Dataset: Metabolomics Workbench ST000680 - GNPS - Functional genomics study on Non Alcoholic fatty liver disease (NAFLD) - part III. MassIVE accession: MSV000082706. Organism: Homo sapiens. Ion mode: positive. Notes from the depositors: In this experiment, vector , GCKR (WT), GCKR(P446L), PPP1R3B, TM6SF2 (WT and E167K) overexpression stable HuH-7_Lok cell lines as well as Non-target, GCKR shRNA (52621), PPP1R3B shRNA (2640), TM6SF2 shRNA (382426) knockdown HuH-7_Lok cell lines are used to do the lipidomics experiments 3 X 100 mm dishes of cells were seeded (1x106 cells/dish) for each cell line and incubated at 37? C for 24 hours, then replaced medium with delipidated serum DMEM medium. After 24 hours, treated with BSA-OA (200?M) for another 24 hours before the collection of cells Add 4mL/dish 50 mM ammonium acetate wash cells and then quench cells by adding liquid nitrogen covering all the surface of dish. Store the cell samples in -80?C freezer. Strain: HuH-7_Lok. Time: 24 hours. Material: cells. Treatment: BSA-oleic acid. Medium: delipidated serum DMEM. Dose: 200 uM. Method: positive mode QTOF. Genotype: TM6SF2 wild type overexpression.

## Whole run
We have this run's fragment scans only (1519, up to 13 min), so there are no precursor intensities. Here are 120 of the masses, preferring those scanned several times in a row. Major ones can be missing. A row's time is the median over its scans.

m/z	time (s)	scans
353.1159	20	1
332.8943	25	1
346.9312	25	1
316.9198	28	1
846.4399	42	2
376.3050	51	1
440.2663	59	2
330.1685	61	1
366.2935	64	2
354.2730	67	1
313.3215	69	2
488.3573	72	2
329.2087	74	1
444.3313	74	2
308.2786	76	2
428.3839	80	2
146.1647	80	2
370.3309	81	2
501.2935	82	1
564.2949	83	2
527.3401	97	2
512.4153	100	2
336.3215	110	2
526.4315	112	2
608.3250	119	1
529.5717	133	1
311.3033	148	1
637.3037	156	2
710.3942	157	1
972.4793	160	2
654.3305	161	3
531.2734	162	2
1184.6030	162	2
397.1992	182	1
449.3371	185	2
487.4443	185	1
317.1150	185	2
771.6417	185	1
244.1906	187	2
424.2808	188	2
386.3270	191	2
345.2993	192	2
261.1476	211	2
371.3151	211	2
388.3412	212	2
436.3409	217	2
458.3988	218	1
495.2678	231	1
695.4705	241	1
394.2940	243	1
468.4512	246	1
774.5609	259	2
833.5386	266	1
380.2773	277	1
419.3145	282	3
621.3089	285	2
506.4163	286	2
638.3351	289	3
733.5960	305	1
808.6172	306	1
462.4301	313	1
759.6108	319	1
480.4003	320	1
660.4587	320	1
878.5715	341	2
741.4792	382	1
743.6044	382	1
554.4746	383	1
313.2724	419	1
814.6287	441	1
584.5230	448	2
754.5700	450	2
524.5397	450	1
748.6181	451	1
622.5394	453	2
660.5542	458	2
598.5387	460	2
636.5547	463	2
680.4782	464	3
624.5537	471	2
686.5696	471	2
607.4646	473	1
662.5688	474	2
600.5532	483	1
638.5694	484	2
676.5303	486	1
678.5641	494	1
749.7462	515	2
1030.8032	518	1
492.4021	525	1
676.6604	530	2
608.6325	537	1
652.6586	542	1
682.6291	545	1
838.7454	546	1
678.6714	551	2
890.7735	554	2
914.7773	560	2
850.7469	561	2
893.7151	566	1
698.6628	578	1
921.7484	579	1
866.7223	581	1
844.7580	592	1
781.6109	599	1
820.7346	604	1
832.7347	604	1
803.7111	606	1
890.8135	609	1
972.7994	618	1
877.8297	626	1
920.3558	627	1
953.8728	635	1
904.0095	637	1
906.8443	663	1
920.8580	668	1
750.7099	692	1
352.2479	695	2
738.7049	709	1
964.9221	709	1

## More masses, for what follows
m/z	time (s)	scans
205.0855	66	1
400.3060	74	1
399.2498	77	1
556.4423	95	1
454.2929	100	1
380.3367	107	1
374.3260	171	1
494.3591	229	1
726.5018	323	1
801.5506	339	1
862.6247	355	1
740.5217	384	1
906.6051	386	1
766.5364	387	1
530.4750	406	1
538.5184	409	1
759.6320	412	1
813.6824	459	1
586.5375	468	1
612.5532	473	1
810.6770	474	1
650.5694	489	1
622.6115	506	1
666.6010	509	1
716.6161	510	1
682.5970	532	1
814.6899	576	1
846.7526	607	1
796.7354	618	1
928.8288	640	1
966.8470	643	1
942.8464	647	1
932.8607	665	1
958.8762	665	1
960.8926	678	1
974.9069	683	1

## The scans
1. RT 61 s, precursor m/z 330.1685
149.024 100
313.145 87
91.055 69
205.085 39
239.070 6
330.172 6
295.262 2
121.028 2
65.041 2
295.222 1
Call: Benzyl butyl phthalate, CCCCOC(=O)c1ccccc1C(=O)OCc1ccccc1 or a close isomer (C19H20O4, [M+NH4]+). (p = 0.99). Likely class: Benzene and substituted derivatives.
Annotated peaks: 91.055 C7H7+; 149.024 C8H5O3+; 205.085 C12H13O3+; 313.145 C19H21O4+ loss of NH3; 330.172 precursor

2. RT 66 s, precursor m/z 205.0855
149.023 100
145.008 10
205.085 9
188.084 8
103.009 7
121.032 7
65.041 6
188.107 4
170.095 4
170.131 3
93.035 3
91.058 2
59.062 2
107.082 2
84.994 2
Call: [M+H-H2O]+ of C12H14O4; best candidate, uncertain: Monobutyl phthalate, CCCCOC(=O)c1ccccc1C(=O)O. (p = 0.51). Likely class: Benzene and substituted derivatives. This scan alone may not settle the call.
Annotated peaks: 149.023 C8H5O3+ loss of C4H8; 205.085 precursor
Chance of each structure for C12H14O4 [M+H-H2O]+: Monobutyl phthalate, CCCCOC(=O)c1ccccc1C(=O)O (0.51); something else (0.49)

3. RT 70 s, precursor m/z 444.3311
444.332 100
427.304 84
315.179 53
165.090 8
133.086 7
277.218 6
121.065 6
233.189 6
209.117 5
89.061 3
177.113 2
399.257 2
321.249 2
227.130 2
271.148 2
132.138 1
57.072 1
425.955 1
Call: [M+NH4]+ of C24H42O6, probably CC(C)(C)CC(C)(C)c1ccc(OCCOCCOCCOCCOCCO)cc1. (p = 0.77). Likely class: Benzene and substituted derivatives.
Annotated peaks: 121.065 C8H9O+; 209.117 C12H17O3+; 233.189 C16H25O+; 315.179 C16H27O6+; 427.304 C24H43O6+ loss of NH3; 444.332 precursor
Chance of each structure for C24H42O6 [M+NH4]+: CC(C)(C)CC(C)(C)c1ccc(OCCOCCOCCOCCOCCO)cc1 (0.77); something else (0.23)

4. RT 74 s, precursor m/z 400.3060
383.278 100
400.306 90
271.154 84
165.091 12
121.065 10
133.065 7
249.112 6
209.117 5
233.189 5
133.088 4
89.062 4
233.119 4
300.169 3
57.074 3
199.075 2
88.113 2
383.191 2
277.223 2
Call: [M+NH4]+ of C22H38O5; best candidate, uncertain: Triton X-45(n=4), CC(C)(C)CC(C)(C)c1ccc(OCCOCCOCCOCCO)cc1. (p = 0.69). Likely class: Benzene and substituted derivatives.
Annotated peaks: 121.065 C8H9O+; 133.065 C9H9O+; 165.091 C10H13O2+; 209.117 C12H17O3+; 271.154 C14H23O5+; 383.278 C22H39O5+ loss of NH3; 400.306 precursor
Chance of each structure for C22H38O5 [M+NH4]+: Triton X-45(n=4), CC(C)(C)CC(C)(C)c1ccc(OCCOCCOCCOCCO)cc1 (0.69); CCCCCC(C)(C)c1ccc(OCCOCCOCCOCCO)cc1 (0.03); something else (0.28)

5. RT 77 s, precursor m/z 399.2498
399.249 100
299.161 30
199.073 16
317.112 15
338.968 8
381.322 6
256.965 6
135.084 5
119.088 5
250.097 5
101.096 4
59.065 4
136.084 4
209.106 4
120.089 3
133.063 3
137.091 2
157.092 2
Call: [M+H]+ of C18H39O7P; probably Tri(butoxyethyl)phosphate, CCCCOCCOP(=O)(OCCOCCCC)OCCOCCCC or a near isomer.

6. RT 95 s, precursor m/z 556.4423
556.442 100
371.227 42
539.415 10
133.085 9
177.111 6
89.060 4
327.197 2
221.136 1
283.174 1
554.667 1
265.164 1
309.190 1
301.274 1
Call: [M+NH4]+ of C28H58O9; probably Octaethylene glycol monododecyl ether, CCCCCCCCCCCCOCCOCCOCCOCCOCCOCCOCCOCCO or a near isomer. (p = 0.71). Likely class: Organooxygen compounds.
Annotated peaks: 89.060 C4H9O2+; 133.085 C6H13O3+; 177.111 C8H17O4+; 371.227 C16H35O9+; 539.415 C28H59O9+ loss of NH3; 556.442 precursor

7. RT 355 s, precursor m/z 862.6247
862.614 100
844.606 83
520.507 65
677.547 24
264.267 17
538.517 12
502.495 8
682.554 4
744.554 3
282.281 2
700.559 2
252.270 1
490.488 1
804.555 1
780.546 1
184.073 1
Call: A weak lead: Hex2Cer 34:1;O2, C46H87NO13, [M+H]+. (p = 0.66).
Annotated peaks: 264.267 C18H34N+; 502.495 C34H64NO+; 520.507 C34H66NO2+; 538.517 C34H68NO3+

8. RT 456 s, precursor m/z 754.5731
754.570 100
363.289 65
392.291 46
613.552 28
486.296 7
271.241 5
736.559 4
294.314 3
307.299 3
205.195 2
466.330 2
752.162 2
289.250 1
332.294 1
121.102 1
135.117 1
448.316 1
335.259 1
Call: A weak lead: PE O-38:4, C43H80NO7P, [M+H]+. (p = 0.60).
Annotated peaks: 271.241 C20H31+; 294.314 C20H40N+; 307.299 C21H39O+; 363.289 C23H39O3+; 392.291 C20H43NO4P+; 486.296 C25H45NO6P+; 613.552 C41H73O3+; 754.570 precursor

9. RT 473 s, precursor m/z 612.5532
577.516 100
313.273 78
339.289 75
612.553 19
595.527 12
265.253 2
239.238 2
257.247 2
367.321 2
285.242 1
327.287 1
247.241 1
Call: Lipid: DG 16:0_18:1 (C37H70O5, [M+NH4]+).
Annotated peaks: 313.273 C19H37O3+; 339.289 C21H39O3+; 577.516 C37H69O4+ loss of H2O + NH3; 595.527 C37H71O5+ loss of NH3; 612.553 precursor

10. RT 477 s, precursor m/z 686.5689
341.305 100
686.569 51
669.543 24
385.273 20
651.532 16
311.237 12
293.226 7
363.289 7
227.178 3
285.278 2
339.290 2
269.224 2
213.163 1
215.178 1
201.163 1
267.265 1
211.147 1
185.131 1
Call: DG 18:0_22:6, C43H72O5, [M+NH4]+; diacylglycerol by its class-specific fragments.
Annotated peaks: 293.226 C22H29+; 311.237 C22H31O+; 341.305 C21H41O3+; 363.289 C23H39O3+; 385.273 C25H37O3+; 651.532 C43H71O4+ loss of H2O + NH3; 669.543 C43H73O5+ loss of NH3; 686.569 precursor

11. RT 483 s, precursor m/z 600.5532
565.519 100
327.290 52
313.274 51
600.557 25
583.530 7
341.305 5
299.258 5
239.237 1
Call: Level 3: DG 16:0_17:0 | C36H70O5 | [M+NH4]+.
Annotated peaks: 299.258 C18H35O3+; 313.274 C19H37O3+; 327.290 C20H39O3+; 341.305 C21H41O3+; 565.519 C36H69O4+ loss of H2O + NH3; 583.530 C36H71O5+ loss of NH3; 600.557 precursor

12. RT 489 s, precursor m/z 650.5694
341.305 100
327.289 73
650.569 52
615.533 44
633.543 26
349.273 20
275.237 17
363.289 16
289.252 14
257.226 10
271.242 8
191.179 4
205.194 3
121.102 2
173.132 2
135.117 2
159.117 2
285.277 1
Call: Fragments are those of a diacylglycerol. Mass fits DG 37:3, C40H72O5, as [M+NH4]+.
Annotated peaks: 191.179 C14H23+; 257.226 C19H29+; 271.242 C20H31+; 275.237 C19H31O+; 289.252 C20H33O+; 327.289 C20H39O3+; 341.305 C21H41O3+; 349.273 C22H37O3+; 363.289 C23H39O3+; 615.533 C40H71O4+ loss of H2O + NH3; 633.543 C40H73O5+ loss of NH3; 650.569 precursor

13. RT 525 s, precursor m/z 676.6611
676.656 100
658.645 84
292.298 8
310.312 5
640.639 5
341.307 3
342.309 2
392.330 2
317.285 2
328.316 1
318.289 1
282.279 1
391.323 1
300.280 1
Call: A weak lead: Cer 44:2;O2, C44H85NO3, [M+H]+. (p = 0.97).
Annotated peaks: 292.298 C20H38N+; 310.312 C20H40NO+; 640.639 C44H82NO+ loss of 2 H2O; 658.645 C44H84NO2+ loss of H2O; 676.656 precursor

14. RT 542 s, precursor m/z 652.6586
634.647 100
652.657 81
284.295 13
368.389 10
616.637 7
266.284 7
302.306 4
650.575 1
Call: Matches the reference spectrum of Cer 42:0;O2: C42H85NO3, ion [M+H]+. Only the total of carbons and double bonds is known. Class: ceramide.
Annotated peaks: 266.284 C18H36N+; 284.295 C18H38NO+; 302.306 C18H40NO2+; 368.389 C24H50NO+; 616.637 C42H82NO+ loss of 2 H2O; 634.647 C42H84NO2+ loss of H2O; 652.657 precursor

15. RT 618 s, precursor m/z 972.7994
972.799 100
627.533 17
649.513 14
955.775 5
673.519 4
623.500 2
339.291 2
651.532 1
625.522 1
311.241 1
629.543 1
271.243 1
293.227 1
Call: triacylglycerol; TG 60:10; C63H102O6; [M+NH4]+. Only the total of carbons and double bonds is known.
Annotated peaks: 339.291 C21H39O3+; 623.500 C41H67O4+; 627.533 C41H71O4+; 651.532 C43H71O4+; 673.519 C45H69O4+; 955.775 C63H103O6+ loss of NH3; 972.799 precursor

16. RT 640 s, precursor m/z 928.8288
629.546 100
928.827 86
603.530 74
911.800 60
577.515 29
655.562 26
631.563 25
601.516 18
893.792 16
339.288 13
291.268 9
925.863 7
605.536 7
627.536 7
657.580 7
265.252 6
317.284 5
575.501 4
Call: triacylglycerol; TG 56:4; C59H106O6; [M+NH4]+. Only the total of carbons and double bonds is known.
Annotated peaks: 265.252 C18H33O+; 291.268 C20H35O+; 317.284 C22H37O+; 339.288 C21H39O3+; 575.501 C37H67O4+; 601.516 C39H69O4+; 627.536 C41H71O4+; 631.563 C41H75O4+; 655.562 C43H75O4+; 657.580 C43H77O4+; 893.792 C59H105O5+ loss of H2O + NH3; 911.800 C59H107O6+ loss of NH3; 928.827 precursor

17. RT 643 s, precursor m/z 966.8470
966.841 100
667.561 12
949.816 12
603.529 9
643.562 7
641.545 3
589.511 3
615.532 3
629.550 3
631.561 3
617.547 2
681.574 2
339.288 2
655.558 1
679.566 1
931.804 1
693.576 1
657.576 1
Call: Level 3: TG 59:6 | C62H108O6 | [M+NH4]+.
Annotated peaks: 339.288 C21H39O3+; 615.532 C40H71O4+; 617.547 C40H73O4+; 629.550 C41H73O4+; 679.566 C45H75O4+; 681.574 C44H75NO4+•; 949.816 C62H109O6+ loss of NH3; 966.841 precursor

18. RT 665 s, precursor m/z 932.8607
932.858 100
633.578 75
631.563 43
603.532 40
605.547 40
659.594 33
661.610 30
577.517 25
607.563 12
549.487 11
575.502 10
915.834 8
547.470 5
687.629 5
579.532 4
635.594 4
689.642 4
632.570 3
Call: [M+NH4]+ of TG 56:2, C59H110O6 (rule-based lipid annotation). Sum composition; the individual chains are not resolved.
Annotated peaks: 547.470 C35H63O4+; 549.487 C35H65O4+; 575.502 C37H67O4+; 577.517 C37H69O4+; 579.532 C37H71O4+; 603.532 C39H71O4+; 605.547 C39H73O4+; 607.563 C39H75O4+; 631.563 C41H75O4+; 633.578 C41H77O4+; 635.594 C41H79O4+; 659.594 C43H79O4+; 661.610 C43H81O4+; 687.629 C45H83O4+; 689.642 C45H85O4+; 915.834 C59H111O6+ loss of NH3; 932.858 precursor

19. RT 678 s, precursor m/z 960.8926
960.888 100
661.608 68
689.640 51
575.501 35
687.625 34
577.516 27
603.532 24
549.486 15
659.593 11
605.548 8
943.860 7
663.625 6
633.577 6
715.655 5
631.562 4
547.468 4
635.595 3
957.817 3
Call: triacylglycerol; TG 58:2; C61H114O6; [M+NH4]+.
Annotated peaks: 549.486 C35H65O4+; 575.501 C37H67O4+; 577.516 C37H69O4+; 603.532 C39H71O4+; 605.548 C39H73O4+; 631.562 C41H75O4+; 635.595 C41H79O4+; 659.593 C43H79O4+; 663.625 C43H83O4+; 687.625 C45H83O4+; 689.640 C45H85O4+; 715.655 C47H87O4+; 960.888 precursor

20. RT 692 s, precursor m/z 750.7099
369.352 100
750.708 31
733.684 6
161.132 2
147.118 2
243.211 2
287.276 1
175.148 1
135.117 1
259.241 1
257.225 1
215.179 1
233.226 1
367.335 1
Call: Level 3: CE 24:2 | C51H88O2 | [M+NH4]+. The chain is known only by its carbons and double bonds.
Annotated peaks: 369.352 C27H45+; 733.684 C51H89O2+ loss of NH3; 750.708 precursor

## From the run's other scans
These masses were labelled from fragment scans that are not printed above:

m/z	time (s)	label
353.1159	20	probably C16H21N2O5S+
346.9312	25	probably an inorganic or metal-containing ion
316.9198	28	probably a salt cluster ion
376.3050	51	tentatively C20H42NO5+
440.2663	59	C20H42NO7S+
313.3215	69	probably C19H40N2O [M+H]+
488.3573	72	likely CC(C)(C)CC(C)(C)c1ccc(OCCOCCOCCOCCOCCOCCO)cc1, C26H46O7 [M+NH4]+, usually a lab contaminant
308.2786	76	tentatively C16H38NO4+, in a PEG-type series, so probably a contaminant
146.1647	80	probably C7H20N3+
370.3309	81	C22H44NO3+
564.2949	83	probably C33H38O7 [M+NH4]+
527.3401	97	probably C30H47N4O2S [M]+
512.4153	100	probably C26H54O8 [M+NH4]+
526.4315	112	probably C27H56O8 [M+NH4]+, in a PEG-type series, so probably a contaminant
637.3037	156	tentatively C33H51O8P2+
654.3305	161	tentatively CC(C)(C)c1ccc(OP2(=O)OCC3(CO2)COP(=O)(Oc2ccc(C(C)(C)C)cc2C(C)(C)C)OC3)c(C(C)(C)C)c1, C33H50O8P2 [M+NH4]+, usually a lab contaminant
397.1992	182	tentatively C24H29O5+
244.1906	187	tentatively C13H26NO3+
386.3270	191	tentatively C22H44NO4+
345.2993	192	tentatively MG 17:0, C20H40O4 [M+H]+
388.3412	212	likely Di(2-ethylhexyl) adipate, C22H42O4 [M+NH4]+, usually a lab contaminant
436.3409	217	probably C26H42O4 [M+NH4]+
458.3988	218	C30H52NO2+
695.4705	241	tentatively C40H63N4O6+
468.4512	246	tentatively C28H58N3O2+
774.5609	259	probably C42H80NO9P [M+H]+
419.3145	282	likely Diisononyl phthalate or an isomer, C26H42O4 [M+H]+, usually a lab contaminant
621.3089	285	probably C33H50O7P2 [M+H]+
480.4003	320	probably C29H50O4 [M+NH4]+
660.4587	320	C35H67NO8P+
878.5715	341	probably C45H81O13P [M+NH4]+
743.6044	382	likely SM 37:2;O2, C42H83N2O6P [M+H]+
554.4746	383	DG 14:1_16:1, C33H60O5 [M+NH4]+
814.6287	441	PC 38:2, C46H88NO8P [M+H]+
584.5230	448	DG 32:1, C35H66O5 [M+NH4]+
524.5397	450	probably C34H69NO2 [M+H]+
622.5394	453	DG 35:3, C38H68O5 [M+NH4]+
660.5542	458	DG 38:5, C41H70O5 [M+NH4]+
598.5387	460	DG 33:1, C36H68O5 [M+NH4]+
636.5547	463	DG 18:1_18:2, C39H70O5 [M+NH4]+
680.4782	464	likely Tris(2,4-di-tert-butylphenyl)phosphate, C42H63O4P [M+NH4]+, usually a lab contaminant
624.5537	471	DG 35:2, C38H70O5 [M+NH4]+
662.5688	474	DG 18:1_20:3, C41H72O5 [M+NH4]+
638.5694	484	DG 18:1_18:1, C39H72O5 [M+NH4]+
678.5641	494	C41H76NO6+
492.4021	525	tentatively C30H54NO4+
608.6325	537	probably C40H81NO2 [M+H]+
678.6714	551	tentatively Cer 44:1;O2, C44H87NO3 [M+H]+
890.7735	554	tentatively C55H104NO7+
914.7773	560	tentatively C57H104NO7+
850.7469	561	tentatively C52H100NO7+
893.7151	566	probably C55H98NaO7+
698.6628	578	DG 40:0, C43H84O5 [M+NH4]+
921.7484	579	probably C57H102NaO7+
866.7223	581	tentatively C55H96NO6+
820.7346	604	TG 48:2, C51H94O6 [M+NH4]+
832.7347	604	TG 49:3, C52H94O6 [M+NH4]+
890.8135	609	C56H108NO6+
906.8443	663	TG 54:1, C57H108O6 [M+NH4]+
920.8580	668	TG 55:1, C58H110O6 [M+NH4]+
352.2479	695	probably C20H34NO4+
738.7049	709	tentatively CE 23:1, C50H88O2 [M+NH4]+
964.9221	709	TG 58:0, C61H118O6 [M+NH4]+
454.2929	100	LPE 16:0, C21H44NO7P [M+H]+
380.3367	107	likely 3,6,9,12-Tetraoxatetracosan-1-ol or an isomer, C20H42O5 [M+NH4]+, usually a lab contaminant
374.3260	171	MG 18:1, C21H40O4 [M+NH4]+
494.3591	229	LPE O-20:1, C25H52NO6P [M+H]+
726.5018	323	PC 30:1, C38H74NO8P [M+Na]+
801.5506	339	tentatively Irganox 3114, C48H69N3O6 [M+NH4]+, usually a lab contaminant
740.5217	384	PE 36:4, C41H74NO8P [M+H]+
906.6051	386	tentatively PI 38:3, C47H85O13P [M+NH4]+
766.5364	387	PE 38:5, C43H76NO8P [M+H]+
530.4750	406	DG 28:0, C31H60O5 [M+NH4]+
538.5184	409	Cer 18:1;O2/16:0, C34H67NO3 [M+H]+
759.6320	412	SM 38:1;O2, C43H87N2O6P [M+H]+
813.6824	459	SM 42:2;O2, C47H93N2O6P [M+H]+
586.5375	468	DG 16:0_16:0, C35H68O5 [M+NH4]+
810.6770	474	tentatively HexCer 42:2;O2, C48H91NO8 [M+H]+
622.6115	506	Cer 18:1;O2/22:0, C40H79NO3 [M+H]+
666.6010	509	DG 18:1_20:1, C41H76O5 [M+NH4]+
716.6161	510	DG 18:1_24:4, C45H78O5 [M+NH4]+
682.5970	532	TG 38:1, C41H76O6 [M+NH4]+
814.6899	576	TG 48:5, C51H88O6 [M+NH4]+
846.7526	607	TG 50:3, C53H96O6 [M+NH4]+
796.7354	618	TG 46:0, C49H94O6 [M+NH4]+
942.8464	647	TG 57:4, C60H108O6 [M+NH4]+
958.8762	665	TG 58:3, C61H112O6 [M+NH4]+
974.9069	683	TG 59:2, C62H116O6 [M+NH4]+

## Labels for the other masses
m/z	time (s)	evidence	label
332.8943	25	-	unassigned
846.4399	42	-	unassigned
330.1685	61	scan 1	Benzyl butyl phthalate or an isomer, C19H20O4 [M+NH4]+, usually a lab contaminant
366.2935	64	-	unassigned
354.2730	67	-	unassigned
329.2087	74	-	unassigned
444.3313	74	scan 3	likely CC(C)(C)CC(C)(C)c1ccc(OCCOCCOCCOCCOCCO)cc1, C24H42O6 [M+NH4]+, usually a lab contaminant
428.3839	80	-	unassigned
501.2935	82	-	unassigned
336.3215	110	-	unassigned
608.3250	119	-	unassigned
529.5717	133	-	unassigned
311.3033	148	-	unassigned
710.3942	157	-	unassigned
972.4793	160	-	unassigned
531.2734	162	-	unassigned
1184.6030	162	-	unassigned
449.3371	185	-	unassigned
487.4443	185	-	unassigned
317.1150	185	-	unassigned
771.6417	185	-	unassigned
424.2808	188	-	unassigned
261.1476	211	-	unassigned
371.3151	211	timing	probably [M+H]+ of the molecule that gives 388.3412 (likely Di(2-ethylhexyl) adipate), usually a lab contaminant
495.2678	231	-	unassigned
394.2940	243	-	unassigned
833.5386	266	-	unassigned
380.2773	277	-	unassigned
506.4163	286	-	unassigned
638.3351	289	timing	probably [M+NH4]+ of the molecule that gives 621.3089 (C33H50O7P2)
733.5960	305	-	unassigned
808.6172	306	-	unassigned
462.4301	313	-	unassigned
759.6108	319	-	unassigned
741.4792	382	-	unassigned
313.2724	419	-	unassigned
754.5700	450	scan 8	tentatively PE O-38:4, C43H80NO7P [M+H]+
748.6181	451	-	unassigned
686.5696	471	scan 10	DG 18:0_22:6, C43H72O5 [M+NH4]+
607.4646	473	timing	probably [M+K]+ of the molecule that gives 586.5375 (DG 16:0_16:0)
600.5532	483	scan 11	DG 16:0_17:0, C36H70O5 [M+NH4]+
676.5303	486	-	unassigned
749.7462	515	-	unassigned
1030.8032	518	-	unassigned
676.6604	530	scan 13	tentatively Cer 44:2;O2, C44H85NO3 [M+H]+
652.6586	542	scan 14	putatively Cer 42:0;O2, C42H85NO3 [M+H]+
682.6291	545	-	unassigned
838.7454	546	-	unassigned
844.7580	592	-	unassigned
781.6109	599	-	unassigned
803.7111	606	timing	probably [M+H]+ of the molecule that gives 820.7346 (TG 48:2)
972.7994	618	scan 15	TG 60:10, C63H102O6 [M+NH4]+
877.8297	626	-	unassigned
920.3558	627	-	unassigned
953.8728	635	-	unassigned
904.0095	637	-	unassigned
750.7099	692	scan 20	CE 24:2, C51H88O2 [M+NH4]+
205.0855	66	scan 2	tentatively Monobutyl phthalate, C12H14O4 [M+H-H2O]+, usually a lab contaminant
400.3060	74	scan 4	tentatively Triton X-45(n=4), C22H38O5 [M+NH4]+, usually a lab contaminant
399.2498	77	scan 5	likely Tri(butoxyethyl)phosphate or an isomer, C18H39O7P [M+H]+, usually a lab contaminant
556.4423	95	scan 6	likely Octaethylene glycol monododecyl ether or an isomer, C28H58O9 [M+NH4]+, usually a lab contaminant
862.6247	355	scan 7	tentatively Hex2Cer 34:1;O2, C46H87NO13 [M+H]+
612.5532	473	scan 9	DG 16:0_18:1, C37H70O5 [M+NH4]+
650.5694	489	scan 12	DG 37:3, C40H72O5 [M+NH4]+
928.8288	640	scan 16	TG 56:4, C59H106O6 [M+NH4]+
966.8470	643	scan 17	TG 59:6, C62H108O6 [M+NH4]+
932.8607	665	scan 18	TG 56:2, C59H110O6 [M+NH4]+
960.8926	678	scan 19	TG 58:2, C61H114O6 [M+NH4]+

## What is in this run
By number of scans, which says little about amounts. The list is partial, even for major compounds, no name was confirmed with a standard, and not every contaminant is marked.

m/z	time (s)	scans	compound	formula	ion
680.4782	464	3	likely Tris(2,4-di-tert-butylphenyl)phosphate, usually a lab contaminant	C42H63O4P	[M+NH4]+
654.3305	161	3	tentatively CC(C)(C)c1ccc(OP2(=O)OCC3(CO2)COP(=O)(Oc2ccc(C(C)(C)C)cc2C(C)(C)C)OC3)c(C(C)(C)C)c1, usually a lab contaminant	C33H50O8P2	[M+NH4]+
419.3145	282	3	likely Diisononyl phthalate or an isomer, usually a lab contaminant	C26H42O4	[M+H]+
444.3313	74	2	likely CC(C)(C)CC(C)(C)c1ccc(OCCOCCOCCOCCOCCO)cc1, usually a lab contaminant	C24H42O6	[M+NH4]+
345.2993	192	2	tentatively MG 17:0	C20H40O4	[M+H]+
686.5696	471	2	DG 18:0_22:6	C43H72O5	[M+NH4]+
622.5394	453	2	DG 35:3	C38H68O5	[M+NH4]+
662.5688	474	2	DG 18:1_20:3	C41H72O5	[M+NH4]+
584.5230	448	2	DG 32:1	C35H66O5	[M+NH4]+
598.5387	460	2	DG 33:1	C36H68O5	[M+NH4]+
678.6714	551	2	tentatively Cer 44:1;O2	C44H87NO3	[M+H]+
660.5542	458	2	DG 38:5	C41H70O5	[M+NH4]+
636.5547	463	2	DG 18:1_18:2	C39H70O5	[M+NH4]+
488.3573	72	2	likely CC(C)(C)CC(C)(C)c1ccc(OCCOCCOCCOCCOCCOCCO)cc1, usually a lab contaminant	C26H46O7	[M+NH4]+
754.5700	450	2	tentatively PE O-38:4	C43H80NO7P	[M+H]+
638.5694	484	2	DG 18:1_18:1	C39H72O5	[M+NH4]+
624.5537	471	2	DG 35:2	C38H70O5	[M+NH4]+
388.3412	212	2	likely Di(2-ethylhexyl) adipate, usually a lab contaminant	C22H42O4	[M+NH4]+
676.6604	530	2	tentatively Cer 44:2;O2	C44H85NO3	[M+H]+
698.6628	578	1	DG 40:0	C43H84O5	[M+NH4]+
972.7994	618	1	TG 60:10	C63H102O6	[M+NH4]+
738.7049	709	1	tentatively CE 23:1	C50H88O2	[M+NH4]+
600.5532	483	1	DG 16:0_17:0	C36H70O5	[M+NH4]+
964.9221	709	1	TG 58:0	C61H118O6	[M+NH4]+
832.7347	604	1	TG 49:3	C52H94O6	[M+NH4]+
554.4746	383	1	DG 14:1_16:1	C33H60O5	[M+NH4]+
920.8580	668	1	TG 55:1	C58H110O6	[M+NH4]+
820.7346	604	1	TG 48:2	C51H94O6	[M+NH4]+
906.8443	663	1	TG 54:1	C57H108O6	[M+NH4]+
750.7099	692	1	CE 24:2	C51H88O2	[M+NH4]+
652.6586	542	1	putatively Cer 42:0;O2	C42H85NO3	[M+H]+
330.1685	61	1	Benzyl butyl phthalate or an isomer, usually a lab contaminant	C19H20O4	[M+NH4]+
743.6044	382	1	likely SM 37:2;O2	C42H83N2O6P	[M+H]+
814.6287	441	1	PC 38:2	C46H88NO8P	[M+H]+
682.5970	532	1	TG 38:1	C41H76O6	[M+NH4]+
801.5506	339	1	tentatively Irganox 3114, usually a lab contaminant	C48H69N3O6	[M+NH4]+
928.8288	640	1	TG 56:4	C59H106O6	[M+NH4]+
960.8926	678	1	TG 58:2	C61H114O6	[M+NH4]+
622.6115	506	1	Cer 18:1;O2/22:0	C40H79NO3	[M+H]+
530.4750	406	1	DG 28:0	C31H60O5	[M+NH4]+
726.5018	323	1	PC 30:1	C38H74NO8P	[M+Na]+
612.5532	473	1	DG 16:0_18:1	C37H70O5	[M+NH4]+
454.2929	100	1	LPE 16:0	C21H44NO7P	[M+H]+
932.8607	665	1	TG 56:2	C59H110O6	[M+NH4]+
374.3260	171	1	MG 18:1	C21H40O4	[M+NH4]+
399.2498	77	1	likely Tri(butoxyethyl)phosphate or an isomer, usually a lab contaminant	C18H39O7P	[M+H]+
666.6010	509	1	DG 18:1_20:1	C41H76O5	[M+NH4]+
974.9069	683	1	TG 59:2	C62H116O6	[M+NH4]+
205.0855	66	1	tentatively Monobutyl phthalate, usually a lab contaminant	C12H14O4	[M+H-H2O]+
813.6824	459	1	SM 42:2;O2	C47H93N2O6P	[M+H]+
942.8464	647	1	TG 57:4	C60H108O6	[M+NH4]+
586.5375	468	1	DG 16:0_16:0	C35H68O5	[M+NH4]+
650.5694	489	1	DG 37:3	C40H72O5	[M+NH4]+
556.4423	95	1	likely Octaethylene glycol monododecyl ether or an isomer, usually a lab contaminant	C28H58O9	[M+NH4]+
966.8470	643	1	TG 59:6	C62H108O6	[M+NH4]+
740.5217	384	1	PE 36:4	C41H74NO8P	[M+H]+
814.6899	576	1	TG 48:5	C51H88O6	[M+NH4]+
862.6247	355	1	tentatively Hex2Cer 34:1;O2	C46H87NO13	[M+H]+
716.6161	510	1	DG 18:1_24:4	C45H78O5	[M+NH4]+
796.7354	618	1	TG 46:0	C49H94O6	[M+NH4]+
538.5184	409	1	Cer 18:1;O2/16:0	C34H67NO3	[M+H]+
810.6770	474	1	tentatively HexCer 42:2;O2	C48H91NO8	[M+H]+
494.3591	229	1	LPE O-20:1	C25H52NO6P	[M+H]+
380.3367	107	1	likely 3,6,9,12-Tetraoxatetracosan-1-ol or an isomer, usually a lab contaminant	C20H42O5	[M+NH4]+
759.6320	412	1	SM 38:1;O2	C43H87N2O6P	[M+H]+
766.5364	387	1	PE 38:5	C43H76NO8P	[M+H]+
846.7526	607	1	TG 50:3	C53H96O6	[M+NH4]+
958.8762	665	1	TG 58:3	C61H112O6	[M+NH4]+
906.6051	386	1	tentatively PI 38:3	C47H85O13P	[M+NH4]+
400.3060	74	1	tentatively Triton X-45(n=4), usually a lab contaminant	C22H38O5	[M+NH4]+